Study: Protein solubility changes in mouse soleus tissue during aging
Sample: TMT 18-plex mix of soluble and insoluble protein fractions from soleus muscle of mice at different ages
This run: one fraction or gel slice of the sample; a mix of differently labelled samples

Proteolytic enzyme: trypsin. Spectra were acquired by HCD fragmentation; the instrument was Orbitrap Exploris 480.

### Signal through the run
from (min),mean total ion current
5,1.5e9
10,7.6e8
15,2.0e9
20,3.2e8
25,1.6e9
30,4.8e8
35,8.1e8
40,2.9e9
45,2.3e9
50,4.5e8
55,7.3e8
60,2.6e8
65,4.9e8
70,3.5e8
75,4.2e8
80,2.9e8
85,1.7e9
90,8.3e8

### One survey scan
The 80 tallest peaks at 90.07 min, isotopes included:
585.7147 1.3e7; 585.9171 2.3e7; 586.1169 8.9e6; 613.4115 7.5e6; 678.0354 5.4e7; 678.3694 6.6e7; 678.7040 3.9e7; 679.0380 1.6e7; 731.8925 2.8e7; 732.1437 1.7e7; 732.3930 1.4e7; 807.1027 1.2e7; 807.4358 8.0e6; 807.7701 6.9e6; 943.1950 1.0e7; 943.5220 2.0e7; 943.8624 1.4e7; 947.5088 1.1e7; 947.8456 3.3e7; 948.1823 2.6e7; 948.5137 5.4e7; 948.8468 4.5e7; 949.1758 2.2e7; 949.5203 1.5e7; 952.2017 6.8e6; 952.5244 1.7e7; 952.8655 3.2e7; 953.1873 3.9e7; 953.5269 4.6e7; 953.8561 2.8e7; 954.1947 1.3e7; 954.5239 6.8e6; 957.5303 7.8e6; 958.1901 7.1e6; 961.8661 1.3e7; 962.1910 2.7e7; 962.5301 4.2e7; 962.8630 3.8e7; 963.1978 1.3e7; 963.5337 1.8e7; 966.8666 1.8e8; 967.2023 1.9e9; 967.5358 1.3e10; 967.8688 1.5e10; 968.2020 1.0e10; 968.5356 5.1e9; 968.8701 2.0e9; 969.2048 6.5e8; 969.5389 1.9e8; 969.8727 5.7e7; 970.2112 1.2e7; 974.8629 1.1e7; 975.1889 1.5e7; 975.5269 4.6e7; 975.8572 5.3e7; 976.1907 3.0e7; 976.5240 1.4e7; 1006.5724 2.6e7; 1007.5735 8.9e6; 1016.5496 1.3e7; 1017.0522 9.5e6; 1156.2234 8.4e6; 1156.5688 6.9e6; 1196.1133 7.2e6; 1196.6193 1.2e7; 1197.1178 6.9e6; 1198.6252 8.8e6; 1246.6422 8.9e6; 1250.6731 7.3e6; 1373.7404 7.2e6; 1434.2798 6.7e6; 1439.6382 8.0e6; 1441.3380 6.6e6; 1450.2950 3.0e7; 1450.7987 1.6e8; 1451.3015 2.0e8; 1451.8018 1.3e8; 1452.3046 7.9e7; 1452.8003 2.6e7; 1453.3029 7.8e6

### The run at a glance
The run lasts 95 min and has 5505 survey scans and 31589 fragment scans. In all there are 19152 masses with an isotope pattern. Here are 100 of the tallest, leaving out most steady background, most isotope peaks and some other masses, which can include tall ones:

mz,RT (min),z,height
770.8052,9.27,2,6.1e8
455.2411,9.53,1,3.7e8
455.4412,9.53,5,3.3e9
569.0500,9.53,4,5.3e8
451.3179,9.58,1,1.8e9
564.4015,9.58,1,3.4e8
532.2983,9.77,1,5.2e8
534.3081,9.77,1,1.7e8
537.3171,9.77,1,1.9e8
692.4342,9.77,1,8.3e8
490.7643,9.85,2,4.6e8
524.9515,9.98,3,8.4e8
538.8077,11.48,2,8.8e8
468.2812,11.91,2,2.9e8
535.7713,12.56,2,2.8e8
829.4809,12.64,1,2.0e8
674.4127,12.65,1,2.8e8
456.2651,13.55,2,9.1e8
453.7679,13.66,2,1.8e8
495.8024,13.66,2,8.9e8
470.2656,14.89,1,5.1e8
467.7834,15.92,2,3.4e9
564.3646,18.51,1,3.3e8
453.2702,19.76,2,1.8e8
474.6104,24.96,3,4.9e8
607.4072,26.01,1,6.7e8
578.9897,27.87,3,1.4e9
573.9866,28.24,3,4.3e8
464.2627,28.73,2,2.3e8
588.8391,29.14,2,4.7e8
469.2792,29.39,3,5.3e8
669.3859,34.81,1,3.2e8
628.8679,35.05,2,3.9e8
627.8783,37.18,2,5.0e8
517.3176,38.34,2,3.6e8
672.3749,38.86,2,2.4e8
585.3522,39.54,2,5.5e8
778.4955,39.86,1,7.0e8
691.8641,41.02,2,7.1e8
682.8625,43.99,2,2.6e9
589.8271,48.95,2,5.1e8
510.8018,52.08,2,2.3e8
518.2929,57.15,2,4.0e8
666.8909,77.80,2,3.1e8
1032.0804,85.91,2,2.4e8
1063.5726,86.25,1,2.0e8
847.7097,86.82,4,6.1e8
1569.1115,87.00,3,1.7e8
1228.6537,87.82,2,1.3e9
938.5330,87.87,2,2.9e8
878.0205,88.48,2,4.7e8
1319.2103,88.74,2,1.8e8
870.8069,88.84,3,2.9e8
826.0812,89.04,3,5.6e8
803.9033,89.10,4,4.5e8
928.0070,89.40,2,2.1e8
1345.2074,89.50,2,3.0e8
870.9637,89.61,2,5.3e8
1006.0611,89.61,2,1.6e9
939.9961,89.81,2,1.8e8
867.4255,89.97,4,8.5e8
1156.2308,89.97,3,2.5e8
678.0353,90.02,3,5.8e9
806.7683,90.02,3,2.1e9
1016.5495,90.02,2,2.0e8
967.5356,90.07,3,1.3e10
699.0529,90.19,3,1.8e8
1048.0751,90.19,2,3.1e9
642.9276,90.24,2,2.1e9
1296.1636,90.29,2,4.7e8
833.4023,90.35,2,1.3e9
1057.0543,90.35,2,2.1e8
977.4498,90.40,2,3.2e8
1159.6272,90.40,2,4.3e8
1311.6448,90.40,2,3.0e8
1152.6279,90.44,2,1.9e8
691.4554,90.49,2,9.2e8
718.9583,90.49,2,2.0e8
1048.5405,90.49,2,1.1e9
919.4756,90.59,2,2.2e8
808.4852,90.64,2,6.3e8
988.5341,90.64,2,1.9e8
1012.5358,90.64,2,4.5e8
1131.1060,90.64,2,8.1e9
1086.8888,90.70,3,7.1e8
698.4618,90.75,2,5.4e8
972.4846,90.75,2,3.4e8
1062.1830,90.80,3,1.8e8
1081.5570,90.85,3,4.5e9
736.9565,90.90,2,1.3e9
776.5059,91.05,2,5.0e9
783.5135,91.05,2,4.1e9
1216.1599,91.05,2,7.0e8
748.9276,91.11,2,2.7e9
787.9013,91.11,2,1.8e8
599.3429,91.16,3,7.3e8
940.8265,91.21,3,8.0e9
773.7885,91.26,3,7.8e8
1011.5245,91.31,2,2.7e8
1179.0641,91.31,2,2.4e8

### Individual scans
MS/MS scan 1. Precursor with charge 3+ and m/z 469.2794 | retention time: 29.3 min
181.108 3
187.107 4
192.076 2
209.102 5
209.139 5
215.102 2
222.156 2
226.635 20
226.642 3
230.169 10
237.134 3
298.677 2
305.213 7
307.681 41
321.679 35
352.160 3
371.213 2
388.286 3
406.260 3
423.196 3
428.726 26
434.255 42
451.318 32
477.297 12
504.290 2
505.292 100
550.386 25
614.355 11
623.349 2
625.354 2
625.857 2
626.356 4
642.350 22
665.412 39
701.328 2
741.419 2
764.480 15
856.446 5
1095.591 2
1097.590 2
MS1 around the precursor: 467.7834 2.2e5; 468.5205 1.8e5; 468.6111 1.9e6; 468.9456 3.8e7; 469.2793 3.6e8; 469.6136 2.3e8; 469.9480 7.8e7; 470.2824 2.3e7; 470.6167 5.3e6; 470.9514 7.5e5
First choice: [TMTpro]-EAHVDVK[TMTpro] - 99%
Matched peaks: y1 451.318; y2 550.386; y3 665.412; y4 764.480; b1 434.255; b2 505.292; b3 642.350; b3++ 321.679; b4 741.419; b4++ 371.213; b5 856.446; b5++ 428.726; a1 406.260; a2 477.297; a3 614.355; int AH-CO 181.108; int VD-CO 187.107; int AH 209.102; int HV-CO 209.139; int VD 215.102; int HV 237.134; int HVD 352.160; int AHVD 423.196; intact tag 305.213

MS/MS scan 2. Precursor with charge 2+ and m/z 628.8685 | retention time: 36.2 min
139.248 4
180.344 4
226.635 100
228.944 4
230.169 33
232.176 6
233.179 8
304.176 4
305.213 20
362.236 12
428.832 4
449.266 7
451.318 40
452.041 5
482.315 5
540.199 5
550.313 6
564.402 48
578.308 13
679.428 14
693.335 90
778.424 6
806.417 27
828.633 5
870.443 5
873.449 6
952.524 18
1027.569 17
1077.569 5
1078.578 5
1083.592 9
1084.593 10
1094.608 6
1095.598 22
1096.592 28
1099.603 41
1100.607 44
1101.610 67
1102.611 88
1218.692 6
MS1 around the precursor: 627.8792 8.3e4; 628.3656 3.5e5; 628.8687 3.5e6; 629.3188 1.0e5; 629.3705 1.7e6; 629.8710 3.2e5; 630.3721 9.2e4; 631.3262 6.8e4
First choice: [Acetyl]-HVLWDLK[TMTpro] - 90%
Matched peaks: y1 451.318; y2 564.402; y3 679.428; b4 578.308; b5 693.335; b6 806.417; a4 550.313; a6 778.424; intact tag 305.213

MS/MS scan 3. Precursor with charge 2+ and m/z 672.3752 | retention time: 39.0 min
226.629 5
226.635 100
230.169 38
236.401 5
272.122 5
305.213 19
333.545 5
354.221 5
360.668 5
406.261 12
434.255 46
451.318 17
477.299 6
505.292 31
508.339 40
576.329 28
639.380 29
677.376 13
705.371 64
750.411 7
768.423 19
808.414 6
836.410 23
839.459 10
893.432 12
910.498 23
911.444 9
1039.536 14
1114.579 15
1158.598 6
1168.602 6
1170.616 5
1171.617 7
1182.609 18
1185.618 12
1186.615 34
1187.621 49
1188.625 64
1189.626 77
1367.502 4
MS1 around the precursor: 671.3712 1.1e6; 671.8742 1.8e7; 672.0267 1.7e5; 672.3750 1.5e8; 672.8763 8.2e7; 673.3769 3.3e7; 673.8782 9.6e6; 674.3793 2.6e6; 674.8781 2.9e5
First choice: [TMTpro]-EAAEMGK[TMTpro] - 99%
Matched peaks: y1 451.318; y2 508.339; y3 639.380; y4 768.423; y5 839.459; y6 910.498; b1 434.255; b2 505.292; b3 576.329; b4 705.371; b5 836.410; b6 893.432; y4-H2O 750.411; a1 406.261; a2 477.299; a4 677.376; a5 808.414; int AAE 272.122; intact tag 305.213

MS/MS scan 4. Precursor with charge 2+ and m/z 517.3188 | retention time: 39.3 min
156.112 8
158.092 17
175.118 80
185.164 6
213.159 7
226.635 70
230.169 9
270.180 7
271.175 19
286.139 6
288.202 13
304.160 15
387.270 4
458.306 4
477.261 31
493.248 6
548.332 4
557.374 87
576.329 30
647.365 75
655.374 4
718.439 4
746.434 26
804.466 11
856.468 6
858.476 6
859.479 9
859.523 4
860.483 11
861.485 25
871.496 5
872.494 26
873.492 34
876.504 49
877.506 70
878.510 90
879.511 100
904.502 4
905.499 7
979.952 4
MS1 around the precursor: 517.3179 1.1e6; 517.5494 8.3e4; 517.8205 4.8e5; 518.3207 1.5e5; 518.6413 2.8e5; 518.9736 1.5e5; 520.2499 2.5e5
First choice: [TMTpro]-GDVAVIR - 99%
Matched peaks: y1 175.118; y2 288.202; y3 387.270; y4 458.306; y5 557.374; b2 477.261; b3 576.329; b4 647.365; b5 746.434; b6 859.523; y1-NH3 158.092; y2-NH3 271.175; y6-NH3 655.374; a3 548.332; a5 718.439; int VI-CO 185.164; int VI 213.159; int VAV 270.180; int DVA 286.139

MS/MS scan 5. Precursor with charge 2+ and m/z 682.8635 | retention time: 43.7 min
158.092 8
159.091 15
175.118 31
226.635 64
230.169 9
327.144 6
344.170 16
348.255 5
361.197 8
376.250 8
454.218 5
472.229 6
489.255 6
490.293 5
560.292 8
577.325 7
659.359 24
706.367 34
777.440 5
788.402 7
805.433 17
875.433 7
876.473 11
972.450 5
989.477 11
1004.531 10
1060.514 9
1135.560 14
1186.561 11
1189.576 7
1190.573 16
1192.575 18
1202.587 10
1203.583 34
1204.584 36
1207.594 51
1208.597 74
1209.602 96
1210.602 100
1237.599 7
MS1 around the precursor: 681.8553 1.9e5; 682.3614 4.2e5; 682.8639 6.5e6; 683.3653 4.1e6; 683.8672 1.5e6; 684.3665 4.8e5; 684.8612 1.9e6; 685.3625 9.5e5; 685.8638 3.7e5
First choice: [TMTpro]-ANSEVAQWR - 99%
Matched peaks: y1 175.118; y2 361.197; y3 489.255; y4 560.292; y5 659.359; y6 788.402; y7 875.433; y8 989.477; b1 376.250; b2 490.293; b3 577.325; b4 706.367; b5 805.433; b6 876.473; b7 1004.531; y1-NH3 158.092; y2-NH3 344.170; y3-NH3 472.229; y8-NH3 972.450; a1 348.255; a5 777.440; imm(W) 159.091

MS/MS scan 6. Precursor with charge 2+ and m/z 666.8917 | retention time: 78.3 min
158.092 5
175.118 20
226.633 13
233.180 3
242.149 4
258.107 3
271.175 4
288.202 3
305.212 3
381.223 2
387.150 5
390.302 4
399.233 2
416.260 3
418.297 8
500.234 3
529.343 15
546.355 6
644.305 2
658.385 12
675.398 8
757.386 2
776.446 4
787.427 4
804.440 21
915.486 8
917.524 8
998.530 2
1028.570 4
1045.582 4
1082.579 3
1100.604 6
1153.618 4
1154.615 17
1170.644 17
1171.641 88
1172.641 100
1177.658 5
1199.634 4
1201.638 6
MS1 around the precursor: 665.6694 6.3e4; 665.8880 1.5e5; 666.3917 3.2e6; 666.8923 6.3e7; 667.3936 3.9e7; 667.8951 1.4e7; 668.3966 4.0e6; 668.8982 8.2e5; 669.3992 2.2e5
First choice: [TMTpro]-LQEEIQLR - 99%
Matched peaks: y1 175.118; y2 288.202; y3 416.260; y4 529.343; y5 658.385; y6 787.427; y7 915.486; b1 418.297; b2 546.355; b3 675.398; b4 804.440; b5 917.524; b6 1045.582; y1-NH3 158.092; y2-NH3 271.175; y3-NH3 399.233; a1 390.302; a4 776.446; int QEE 387.150; int QEEI 500.234; intact tag 305.212

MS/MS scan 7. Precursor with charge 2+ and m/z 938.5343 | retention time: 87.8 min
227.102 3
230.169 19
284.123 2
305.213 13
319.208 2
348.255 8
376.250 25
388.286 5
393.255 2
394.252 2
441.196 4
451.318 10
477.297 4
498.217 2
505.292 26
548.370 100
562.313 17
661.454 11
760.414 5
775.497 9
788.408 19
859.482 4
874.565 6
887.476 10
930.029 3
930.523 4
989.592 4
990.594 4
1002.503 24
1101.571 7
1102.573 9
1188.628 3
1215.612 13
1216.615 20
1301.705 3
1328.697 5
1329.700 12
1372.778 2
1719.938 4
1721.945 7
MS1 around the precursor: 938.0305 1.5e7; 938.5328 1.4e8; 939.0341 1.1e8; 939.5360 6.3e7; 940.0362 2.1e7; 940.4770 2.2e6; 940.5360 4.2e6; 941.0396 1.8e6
First choice: [TMTpro]-AEGPEVDVNLPK[TMTpro] - 99%
Matched peaks: y1 451.318; y2 548.370; y3 661.454; y4 775.497; y5 874.565; y6 989.592; b1 376.250; b2 505.292; b3 562.313; b5 788.408; b6 887.476; b7 1002.503; b8 1101.571; b9 1215.612; b10 1328.697; a1 348.255; a2 477.297; a5 760.414; a6 859.482; parent-NH3++ 930.029; int PE 227.102; int EGP 284.123; int PEVD 441.196; intact tag 305.213; parent-NH3++ iso1 930.523; y6 iso1 990.594; b8 iso1 1102.573

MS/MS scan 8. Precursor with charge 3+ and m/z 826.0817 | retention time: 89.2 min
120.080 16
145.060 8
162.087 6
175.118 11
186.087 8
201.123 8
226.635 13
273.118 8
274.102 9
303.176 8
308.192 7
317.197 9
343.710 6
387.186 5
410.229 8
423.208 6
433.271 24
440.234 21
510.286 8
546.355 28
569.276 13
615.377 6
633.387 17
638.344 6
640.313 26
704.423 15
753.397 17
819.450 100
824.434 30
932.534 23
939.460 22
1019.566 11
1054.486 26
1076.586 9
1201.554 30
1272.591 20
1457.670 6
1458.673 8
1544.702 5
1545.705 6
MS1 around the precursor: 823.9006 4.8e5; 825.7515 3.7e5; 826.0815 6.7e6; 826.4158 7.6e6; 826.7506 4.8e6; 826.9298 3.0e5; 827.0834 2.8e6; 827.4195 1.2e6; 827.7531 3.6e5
First choice: [TMTpro]-QLSADLSGQAFDDALAEHQR - 99%
Matched peaks: y1 175.118; y2 303.176; y3 440.234; y4 569.276; y5 640.313; y6 753.397; y7 824.434; y8 939.460; y9 1054.486; y10 1201.554; y11 1272.591; y13 1457.670; y14 1544.702; b1 433.271; b2 546.355; b3 633.387; b4 704.423; b5 819.450; b6 932.534; b7 1019.566; b8 1076.586; y3-NH3 423.208; b3-H2O 615.377; int SG 145.060; int GQ 186.087; int LS 201.123; int SGQ 273.118; int SAD 274.102; int LSAD 387.186; imm(F) 120.080; y13 iso1 1458.673; y14 iso1 1545.705

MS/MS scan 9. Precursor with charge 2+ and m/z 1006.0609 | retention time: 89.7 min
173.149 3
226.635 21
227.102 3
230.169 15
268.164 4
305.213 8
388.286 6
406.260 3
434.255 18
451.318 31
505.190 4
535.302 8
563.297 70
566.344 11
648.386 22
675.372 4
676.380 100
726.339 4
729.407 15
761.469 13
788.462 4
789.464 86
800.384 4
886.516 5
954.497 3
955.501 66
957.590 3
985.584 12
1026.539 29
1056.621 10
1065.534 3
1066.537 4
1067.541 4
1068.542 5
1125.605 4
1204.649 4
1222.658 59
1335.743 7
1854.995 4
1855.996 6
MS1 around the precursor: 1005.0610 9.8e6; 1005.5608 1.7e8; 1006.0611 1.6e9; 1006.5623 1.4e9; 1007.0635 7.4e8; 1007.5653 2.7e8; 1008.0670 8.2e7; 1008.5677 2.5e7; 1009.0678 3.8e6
First choice: [TMTpro]-EEIIPVAPEYDK[TMTpro] - 99%
Matched peaks: y1 451.318; y2 566.344; y3 729.407; y5 955.501; y6 1026.539; y7 1125.605; y8 1222.658; y9 1335.743; b1 434.255; b2 563.297; b3 676.380; b4 789.464; b5 886.516; b6 985.584; b7 1056.621; y8-H2O 1204.649; a1 406.260; a2 535.302; a3 648.386; a4 761.469; a6 957.590; int PE 227.102; int PVA 268.164; int PEYD 505.190; intact tag 305.213

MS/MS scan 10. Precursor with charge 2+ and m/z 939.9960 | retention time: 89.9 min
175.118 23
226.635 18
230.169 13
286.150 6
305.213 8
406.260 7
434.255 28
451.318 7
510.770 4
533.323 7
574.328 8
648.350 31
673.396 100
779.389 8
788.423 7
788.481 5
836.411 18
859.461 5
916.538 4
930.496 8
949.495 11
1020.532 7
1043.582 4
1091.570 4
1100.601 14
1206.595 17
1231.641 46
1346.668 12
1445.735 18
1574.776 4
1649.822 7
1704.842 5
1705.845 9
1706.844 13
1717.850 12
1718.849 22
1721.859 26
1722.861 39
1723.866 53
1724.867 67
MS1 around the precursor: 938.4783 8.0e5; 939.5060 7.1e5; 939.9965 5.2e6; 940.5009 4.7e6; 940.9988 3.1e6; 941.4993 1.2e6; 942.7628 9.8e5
First choice: [TMTpro]-EVDMGLAADVGTLQR - 99%
Matched peaks: y1 175.118; y5 574.328; y6 673.396; y7 788.423; y8 859.461; y9 930.496; y10 1043.582; y11 1100.601; y12 1231.641; y13 1346.668; y14 1445.735; b1 434.255; b2 533.323; b3 648.350; b4 779.389; b5 836.411; b6 949.495; b7 1020.532; b8 1091.570; b9 1206.595; y2-NH3 286.150; a1 406.260; intact tag 305.213

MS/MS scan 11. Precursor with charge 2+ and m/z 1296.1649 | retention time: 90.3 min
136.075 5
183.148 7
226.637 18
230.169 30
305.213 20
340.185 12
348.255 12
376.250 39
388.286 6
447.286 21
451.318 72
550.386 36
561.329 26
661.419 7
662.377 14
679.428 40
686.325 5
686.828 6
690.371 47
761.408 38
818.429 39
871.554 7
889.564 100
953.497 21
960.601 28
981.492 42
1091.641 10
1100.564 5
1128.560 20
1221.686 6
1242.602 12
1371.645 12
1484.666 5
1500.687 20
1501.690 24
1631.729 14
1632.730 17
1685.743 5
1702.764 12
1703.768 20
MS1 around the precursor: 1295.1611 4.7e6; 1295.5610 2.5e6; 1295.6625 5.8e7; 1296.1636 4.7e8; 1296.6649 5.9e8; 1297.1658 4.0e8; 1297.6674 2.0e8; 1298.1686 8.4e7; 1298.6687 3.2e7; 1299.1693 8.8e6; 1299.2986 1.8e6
First choice: [TMTpro]-AANEAGYFNEEMAPIEVK[TMTpro] - 99%
Matched peaks: y1 451.318; y2 550.386; y3 679.428; y5 889.564; y6 960.601; y7 1091.641; b1 376.250; b2 447.286; b3 561.329; b4 690.371; b5 761.408; b6 818.429; b7 981.492; b8 1128.560; b9 1242.602; b10 1371.645; b11 1500.687; b12 1631.729; b13 1702.764; y3-H2O 661.419; y5-H2O 871.554; b13-NH3 1685.743; a1 348.255; a4 662.377; a7 953.497; a8 1100.564; int PIE 340.185; imm(Y) 136.075; intact tag 305.213; b11 iso1 1501.690; b12 iso1 1632.730; b13 iso1 1703.768

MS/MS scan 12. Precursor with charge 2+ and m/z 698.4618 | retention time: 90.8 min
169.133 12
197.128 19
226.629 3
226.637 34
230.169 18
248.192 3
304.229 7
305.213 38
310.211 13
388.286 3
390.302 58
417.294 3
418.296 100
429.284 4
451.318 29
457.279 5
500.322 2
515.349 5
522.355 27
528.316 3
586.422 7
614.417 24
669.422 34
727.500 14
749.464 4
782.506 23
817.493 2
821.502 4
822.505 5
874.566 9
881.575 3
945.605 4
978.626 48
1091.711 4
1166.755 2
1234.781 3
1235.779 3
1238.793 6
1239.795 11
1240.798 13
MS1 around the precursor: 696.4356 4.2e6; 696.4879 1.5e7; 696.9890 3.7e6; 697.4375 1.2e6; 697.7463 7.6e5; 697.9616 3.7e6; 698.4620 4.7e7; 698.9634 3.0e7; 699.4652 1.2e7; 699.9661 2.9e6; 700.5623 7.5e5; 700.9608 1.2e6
First choice: [TMTpro]-LPVIFAK[TMTpro] - 99%
Matched peaks: y1 451.318; y2 522.355; y3 669.422; y4 782.506; y5 881.575; y6 978.626; b1 418.296; b2 515.349; b3 614.417; b4 727.500; b5 874.566; b6 945.605; a1 390.302; a3 586.422; int PV-CO 169.133; int PV 197.128; int PVI 310.211; int PVIF 457.279; int PVIFA 528.316; intact tag 305.213

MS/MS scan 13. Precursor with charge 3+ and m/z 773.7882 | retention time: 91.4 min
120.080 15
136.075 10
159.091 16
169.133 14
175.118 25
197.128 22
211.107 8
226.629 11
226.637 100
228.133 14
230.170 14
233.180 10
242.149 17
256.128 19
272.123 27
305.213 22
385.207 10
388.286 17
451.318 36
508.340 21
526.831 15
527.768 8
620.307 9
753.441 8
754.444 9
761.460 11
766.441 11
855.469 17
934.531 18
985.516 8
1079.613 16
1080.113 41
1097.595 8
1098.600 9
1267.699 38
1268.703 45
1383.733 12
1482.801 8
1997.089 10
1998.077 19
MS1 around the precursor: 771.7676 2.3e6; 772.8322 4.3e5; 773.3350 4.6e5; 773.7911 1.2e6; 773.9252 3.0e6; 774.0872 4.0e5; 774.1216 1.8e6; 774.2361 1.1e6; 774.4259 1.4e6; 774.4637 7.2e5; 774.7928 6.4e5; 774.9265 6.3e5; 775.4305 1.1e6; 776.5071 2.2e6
First choice: [TMTpro]-TK[TMTpro]VDGLLEGLTYVFR - 90%
Matched peaks: y1 175.118; y7 855.469; y9 1097.595; y11 1267.699; b4++ 526.831; b9++ 761.460; imm(F) 120.080; imm(Y) 136.075; intact tag 305.213; y9 iso1 1098.600; y11 iso1 1268.703

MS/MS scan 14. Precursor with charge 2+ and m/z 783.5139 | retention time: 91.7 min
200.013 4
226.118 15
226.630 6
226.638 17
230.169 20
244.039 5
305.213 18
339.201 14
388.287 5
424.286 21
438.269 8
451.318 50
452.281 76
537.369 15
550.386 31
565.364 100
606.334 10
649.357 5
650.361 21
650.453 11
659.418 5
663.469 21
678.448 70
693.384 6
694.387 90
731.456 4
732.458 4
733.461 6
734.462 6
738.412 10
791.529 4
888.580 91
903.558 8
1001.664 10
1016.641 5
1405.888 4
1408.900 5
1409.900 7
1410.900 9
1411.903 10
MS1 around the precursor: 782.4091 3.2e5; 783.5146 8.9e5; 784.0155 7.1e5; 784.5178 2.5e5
First choice: [TMTpro]-FIIPQIVK[TMTpro] - 99%
Matched peaks: y1 451.318; y2 550.386; y3 663.469; y4 791.529; y5 888.580; y6 1001.664; b1 452.281; b2 565.364; b3 678.448; b5 903.558; b6 1016.641; a1 424.286; a2 537.369; a3 650.453; int PQ 226.118; int IPQ 339.201; int PQIV 438.269; intact tag 305.213

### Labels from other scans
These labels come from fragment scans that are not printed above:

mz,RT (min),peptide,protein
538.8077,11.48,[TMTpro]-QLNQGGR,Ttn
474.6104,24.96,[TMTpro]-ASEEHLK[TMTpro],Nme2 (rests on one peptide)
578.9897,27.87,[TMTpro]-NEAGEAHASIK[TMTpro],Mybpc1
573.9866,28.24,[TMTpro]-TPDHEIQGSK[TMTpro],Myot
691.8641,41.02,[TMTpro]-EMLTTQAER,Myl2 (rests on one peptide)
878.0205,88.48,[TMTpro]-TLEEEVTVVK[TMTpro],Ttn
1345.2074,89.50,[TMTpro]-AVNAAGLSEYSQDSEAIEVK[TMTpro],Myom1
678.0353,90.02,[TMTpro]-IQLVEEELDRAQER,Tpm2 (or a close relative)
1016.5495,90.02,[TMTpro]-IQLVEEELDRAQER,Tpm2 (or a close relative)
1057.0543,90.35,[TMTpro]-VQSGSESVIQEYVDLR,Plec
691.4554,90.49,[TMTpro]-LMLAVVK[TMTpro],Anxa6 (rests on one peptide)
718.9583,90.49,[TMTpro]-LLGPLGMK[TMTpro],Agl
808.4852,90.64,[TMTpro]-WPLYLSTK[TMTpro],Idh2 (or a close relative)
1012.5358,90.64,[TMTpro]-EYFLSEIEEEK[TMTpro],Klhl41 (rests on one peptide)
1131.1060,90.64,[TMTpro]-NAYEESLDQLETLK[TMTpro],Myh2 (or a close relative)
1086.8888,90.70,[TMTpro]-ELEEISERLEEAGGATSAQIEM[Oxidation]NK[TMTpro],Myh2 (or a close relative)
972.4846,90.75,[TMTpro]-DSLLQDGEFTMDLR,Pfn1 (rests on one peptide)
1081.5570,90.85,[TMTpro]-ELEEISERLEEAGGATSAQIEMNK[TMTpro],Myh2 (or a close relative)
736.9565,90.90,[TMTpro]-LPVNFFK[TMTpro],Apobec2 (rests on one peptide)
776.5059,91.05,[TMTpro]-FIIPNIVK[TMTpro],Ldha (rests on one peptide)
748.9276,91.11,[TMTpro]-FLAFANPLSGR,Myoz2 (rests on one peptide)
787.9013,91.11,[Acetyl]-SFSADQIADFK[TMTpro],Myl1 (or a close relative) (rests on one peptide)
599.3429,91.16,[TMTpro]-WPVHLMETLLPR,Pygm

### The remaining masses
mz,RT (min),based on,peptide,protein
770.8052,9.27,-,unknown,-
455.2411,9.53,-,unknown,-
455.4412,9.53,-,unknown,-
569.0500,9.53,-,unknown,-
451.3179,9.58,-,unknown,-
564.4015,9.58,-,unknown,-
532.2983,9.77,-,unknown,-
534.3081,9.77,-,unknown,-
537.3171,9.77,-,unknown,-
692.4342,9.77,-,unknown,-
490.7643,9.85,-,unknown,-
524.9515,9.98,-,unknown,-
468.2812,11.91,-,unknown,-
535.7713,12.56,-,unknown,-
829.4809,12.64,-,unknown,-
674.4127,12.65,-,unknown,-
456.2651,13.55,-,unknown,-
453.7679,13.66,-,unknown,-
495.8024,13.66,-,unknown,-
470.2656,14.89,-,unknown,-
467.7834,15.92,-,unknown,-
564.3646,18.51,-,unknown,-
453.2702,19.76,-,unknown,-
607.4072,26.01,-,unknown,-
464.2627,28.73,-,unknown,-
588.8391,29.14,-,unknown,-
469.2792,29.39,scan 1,[TMTpro]-EAHVDVK[TMTpro],Sucla2 (or a close relative)
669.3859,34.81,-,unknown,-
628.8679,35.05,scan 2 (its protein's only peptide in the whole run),[Acetyl]-HVLWDLK[TMTpro],Samd9l (rests on one peptide)
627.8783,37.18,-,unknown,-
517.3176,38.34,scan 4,[TMTpro]-GDVAVIR,Hadha
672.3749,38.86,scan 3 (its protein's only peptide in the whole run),[TMTpro]-EAAEMGK[TMTpro],Eef1a2 (or a close relative) (rests on one peptide)
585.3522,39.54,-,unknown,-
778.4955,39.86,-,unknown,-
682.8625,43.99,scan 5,[TMTpro]-ANSEVAQWR,Myh2 (or a close relative)
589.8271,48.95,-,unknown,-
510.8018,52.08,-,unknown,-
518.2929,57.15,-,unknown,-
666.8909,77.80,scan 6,[TMTpro]-LQEEIQLR,Des
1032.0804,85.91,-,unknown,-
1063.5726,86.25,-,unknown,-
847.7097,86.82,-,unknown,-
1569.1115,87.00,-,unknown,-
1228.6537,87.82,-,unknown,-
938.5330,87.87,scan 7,[TMTpro]-AEGPEVDVNLPK[TMTpro],Ahnak
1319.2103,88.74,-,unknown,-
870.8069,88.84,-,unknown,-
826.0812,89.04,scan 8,[TMTpro]-QLSADLSGQAFDDALAEHQR,Myom3
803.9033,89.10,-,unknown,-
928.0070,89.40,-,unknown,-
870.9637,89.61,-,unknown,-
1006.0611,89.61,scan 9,[TMTpro]-EEIIPVAPEYDK[TMTpro],Acadm
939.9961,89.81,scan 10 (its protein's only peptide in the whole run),[TMTpro]-EVDMGLAADVGTLQR,Ech1 (rests on one peptide)
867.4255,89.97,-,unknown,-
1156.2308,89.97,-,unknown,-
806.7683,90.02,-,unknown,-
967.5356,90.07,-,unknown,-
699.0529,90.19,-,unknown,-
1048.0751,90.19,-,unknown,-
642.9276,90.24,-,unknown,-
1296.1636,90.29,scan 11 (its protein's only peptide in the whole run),[TMTpro]-AANEAGYFNEEMAPIEVK[TMTpro],Acaa2 (rests on one peptide)
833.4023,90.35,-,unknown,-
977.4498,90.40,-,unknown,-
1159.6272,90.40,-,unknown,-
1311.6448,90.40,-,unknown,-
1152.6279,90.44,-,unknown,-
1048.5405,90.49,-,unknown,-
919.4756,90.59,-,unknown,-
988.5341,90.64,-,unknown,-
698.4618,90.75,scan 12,[TMTpro]-LPVIFAK[TMTpro],Ehd2
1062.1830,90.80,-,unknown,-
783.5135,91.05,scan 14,[TMTpro]-FIIPQIVK[TMTpro],Ldhb
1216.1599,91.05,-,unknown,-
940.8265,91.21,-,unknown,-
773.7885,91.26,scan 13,[TMTpro]-TK[TMTpro]VDGLLEGLTYVFR,Ttn
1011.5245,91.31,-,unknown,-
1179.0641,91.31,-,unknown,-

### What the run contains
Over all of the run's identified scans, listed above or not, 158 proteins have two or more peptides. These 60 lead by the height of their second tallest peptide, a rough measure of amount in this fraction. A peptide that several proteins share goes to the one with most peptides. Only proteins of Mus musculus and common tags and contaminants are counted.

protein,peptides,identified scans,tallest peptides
"Myosin-2 (Myh2, G3UW82)",22,118,8.1e9 4.5e9 2.6e9
"Titin (Ttn, A2ASS6)",57,230,8.8e8 7.8e8 4.7e8
"Isocitrate dehydrogenase [NADP], mitochondrial (Idh2, P54071)",2,6,6.3e8 3.5e8
"Myomesin-1 (Myom1, Q62234)",4,23,6.8e8 3.0e8 1.8e7
"Myomesin-3 (Myom3, A2ABU4)",3,26,5.6e8 9.3e7 5.3e5
"Nebulin (Neb, A0A571BF58)",11,52,1.2e8 8.6e7 7.9e7
"Plectin (Plec, Q9QXS1)",11,26,2.1e8 6.5e7 8.5e6
"AHNAK nucleoprotein (Ahnak, E9Q616)",5,5,2.9e8 5.0e7 3.2e7
"Myotilin (Myot, Q9JIF9)",4,32,4.3e8 4.0e7 1.3e6
"Obscurin (Obscn, A2AAJ9)",5,21,1.0e8 3.7e7 3.0e7
"Heat shock protein HSP 90-beta (Hsp90ab1, P11499)",2,31,1.2e8 2.8e7
"Receptor expression-enhancing protein 5 (Reep5, Q60870)",2,13,4.9e7 2.8e7
"Myosin-7 (Myh7, Q91Z83)",14,36,1.4e8 2.5e7 1.3e7
"Tropomyosin beta chain (Tpm2, P58774)",5,23,5.8e9 2.1e7 7.6e6
"Spectrin beta chain (Sptb, Q3UGX2)",4,10,2.5e7 1.8e7 7.2e6
"EH domain-containing protein 2 (Ehd2, Q8BH64)",2,16,5.4e8 1.6e7
"Glycogen debranching enzyme (Agl, F8VPN4)",2,3,2.0e8 1.4e7
"Non-selective voltage-gated ion channel VDAC1 (Vdac1, Q60932)",2,67,7.5e7 1.3e7
"Succinate--CoA ligase [ADP-forming] subunit beta, mitochondrial (Sucla2, Q9Z2I9)",2,25,5.3e8 1.3e7
"Prelamin-A/C (Lmna, P48678)",3,11,1.0e8 1.3e7 6.0e5
"Basement membrane-specific heparan sulfate proteoglycan core protein (Hspg2, Q05793)",3,6,9.4e7 1.3e7 2.2e6
"Desmin (Des, P31001)",3,19,3.1e8 1.1e7 0
"Neurofilament heavy polypeptide (Nefh, P19246)",3,11,1.2e7 1.1e7 9.0e6
"F-actin-capping protein subunit beta (Capzb, P47757)",2,7,7.2e7 1.1e7
"Elongation factor Tu, mitochondrial (Tufm, Q8BFR5)",2,8,8.9e7 1.0e7
"Myosin-4 (Myh4, Q5SX39)",6,6,2.3e7 9.8e6 7.5e5
"L-lactate dehydrogenase B chain (Ldhb, P16125)",2,19,4.1e9 8.8e6
"NADPH--cytochrome P450 reductase (Por, P37040)",2,6,1.0e7 8.6e6
"Albumin (ALB, P02769, Bos taurus), a common contaminant",3,11,1.1e8 7.0e6 0
"Small ribosomal subunit protein uS11 (Rps14, P62264)",2,9,3.0e7 7.0e6
"Alpha-actinin-2 (Actn2, Q9JI91)",7,24,2.4e7 6.8e6 5.2e6
"Ryanodine receptor 1 (Ryr1, E9PZQ0)",3,9,3.4e7 5.6e6 0
"Enoyl-CoA delta isomerase 1, mitochondrial (Eci1, P42125)",2,6,1.8e7 5.5e6
"Vinculin (Vcl, Q64727)",2,10,2.4e7 5.4e6
"Xin actin-binding repeat-containing protein 1 (Xirp1, O70373)",2,11,1.3e7 5.1e6
"Myosin-binding protein C, slow-type (Mybpc1, A0A571BEN1)",4,40,1.4e9 4.7e6 3.1e6
"Stress-70 protein, mitochondrial (Hspa9, P38647)",3,17,5.4e7 4.7e6 7.2e5
"Actin, alpha skeletal muscle (Acta1, P68134)",7,13,9.3e6 4.5e6 1.2e6
"Myocilin (Myoc, O70624)",2,8,8.7e6 4.4e6
"Glutathione S-transferase Mu 1 (Gstm1, P10649)",2,6,1.6e8 4.4e6
"Xin actin-binding repeat-containing protein 2 (Xirp2, Q4U4S6)",3,4,5.5e6 4.4e6 6.0e5
"Aconitate hydratase, mitochondrial (Aco2, Q99KI0)",5,13,2.6e7 4.2e6 2.3e6
"Protein-glutamine gamma-glutamyltransferase 2 (Tgm2, P21981)",2,4,1.2e7 4.2e6
"Collagen alpha-1(XII) chain (Col12a1, Q60847)",4,10,7.5e6 4.0e6 3.3e6
"Actin-related protein 3 (Actr3, Q99JY9) (or a close relative)",2,8,3.6e7 3.9e6
"Nascent polypeptide-associated complex subunit alpha, muscle-specific form (Naca, P70670)",4,12,2.7e7 3.6e6 1.8e6
"Nebulin-related-anchoring protein (Nrap, Q80XB4)",2,8,1.0e7 3.6e6
"Peroxisomal multifunctional enzyme type 2 (Hsd17b4, P51660)",2,4,2.3e7 3.4e6
"Myosin-10 (Myh10, Q61879)",2,2,2.4e7 3.3e6
"Aldo-keto reductase family 1 member B1 (Akr1b1, P45376) (or a close relative)",2,3,4.5e6 3.2e6
"Early endosome antigen 1 (Eea1, Q8BL66)",2,3,3.5e6 3.2e6
"ADP/ATP translocase 1 (Slc25a4, P48962) (or a close relative)",4,5,1.1e7 3.1e6 2.2e6
"Valine--tRNA ligase (Vars1, Q9Z1Q9)",3,4,1.1e7 2.9e6 1.2e6
"Cardiomyopathy-associated protein 5 (Cmya5, Q70KF4)",3,4,1.7e7 2.7e6 6.0e5
"Dystrophin (Dmd, P11531)",5,15,2.7e6 2.3e6 1.7e6
"Electron transfer flavoprotein subunit beta (Etfb, Q9DCW4)",2,11,2.4e7 2.2e6
"Unconventional myosin-XVIIIa (Myo18a, A0A4Y5WWJ7)",3,10,1.2e7 2.2e6 1.8e6
"Supervillin (Svil, Q8K4L3)",2,4,3.3e6 2.2e6
"Actin-binding LIM protein 2 (Ablim2, Q8BL65)",2,5,2.4e7 2.1e6
"C-Jun-amino-terminal kinase-interacting protein 4 (Spag9, Q58A65)",2,3,2.5e6 2.1e6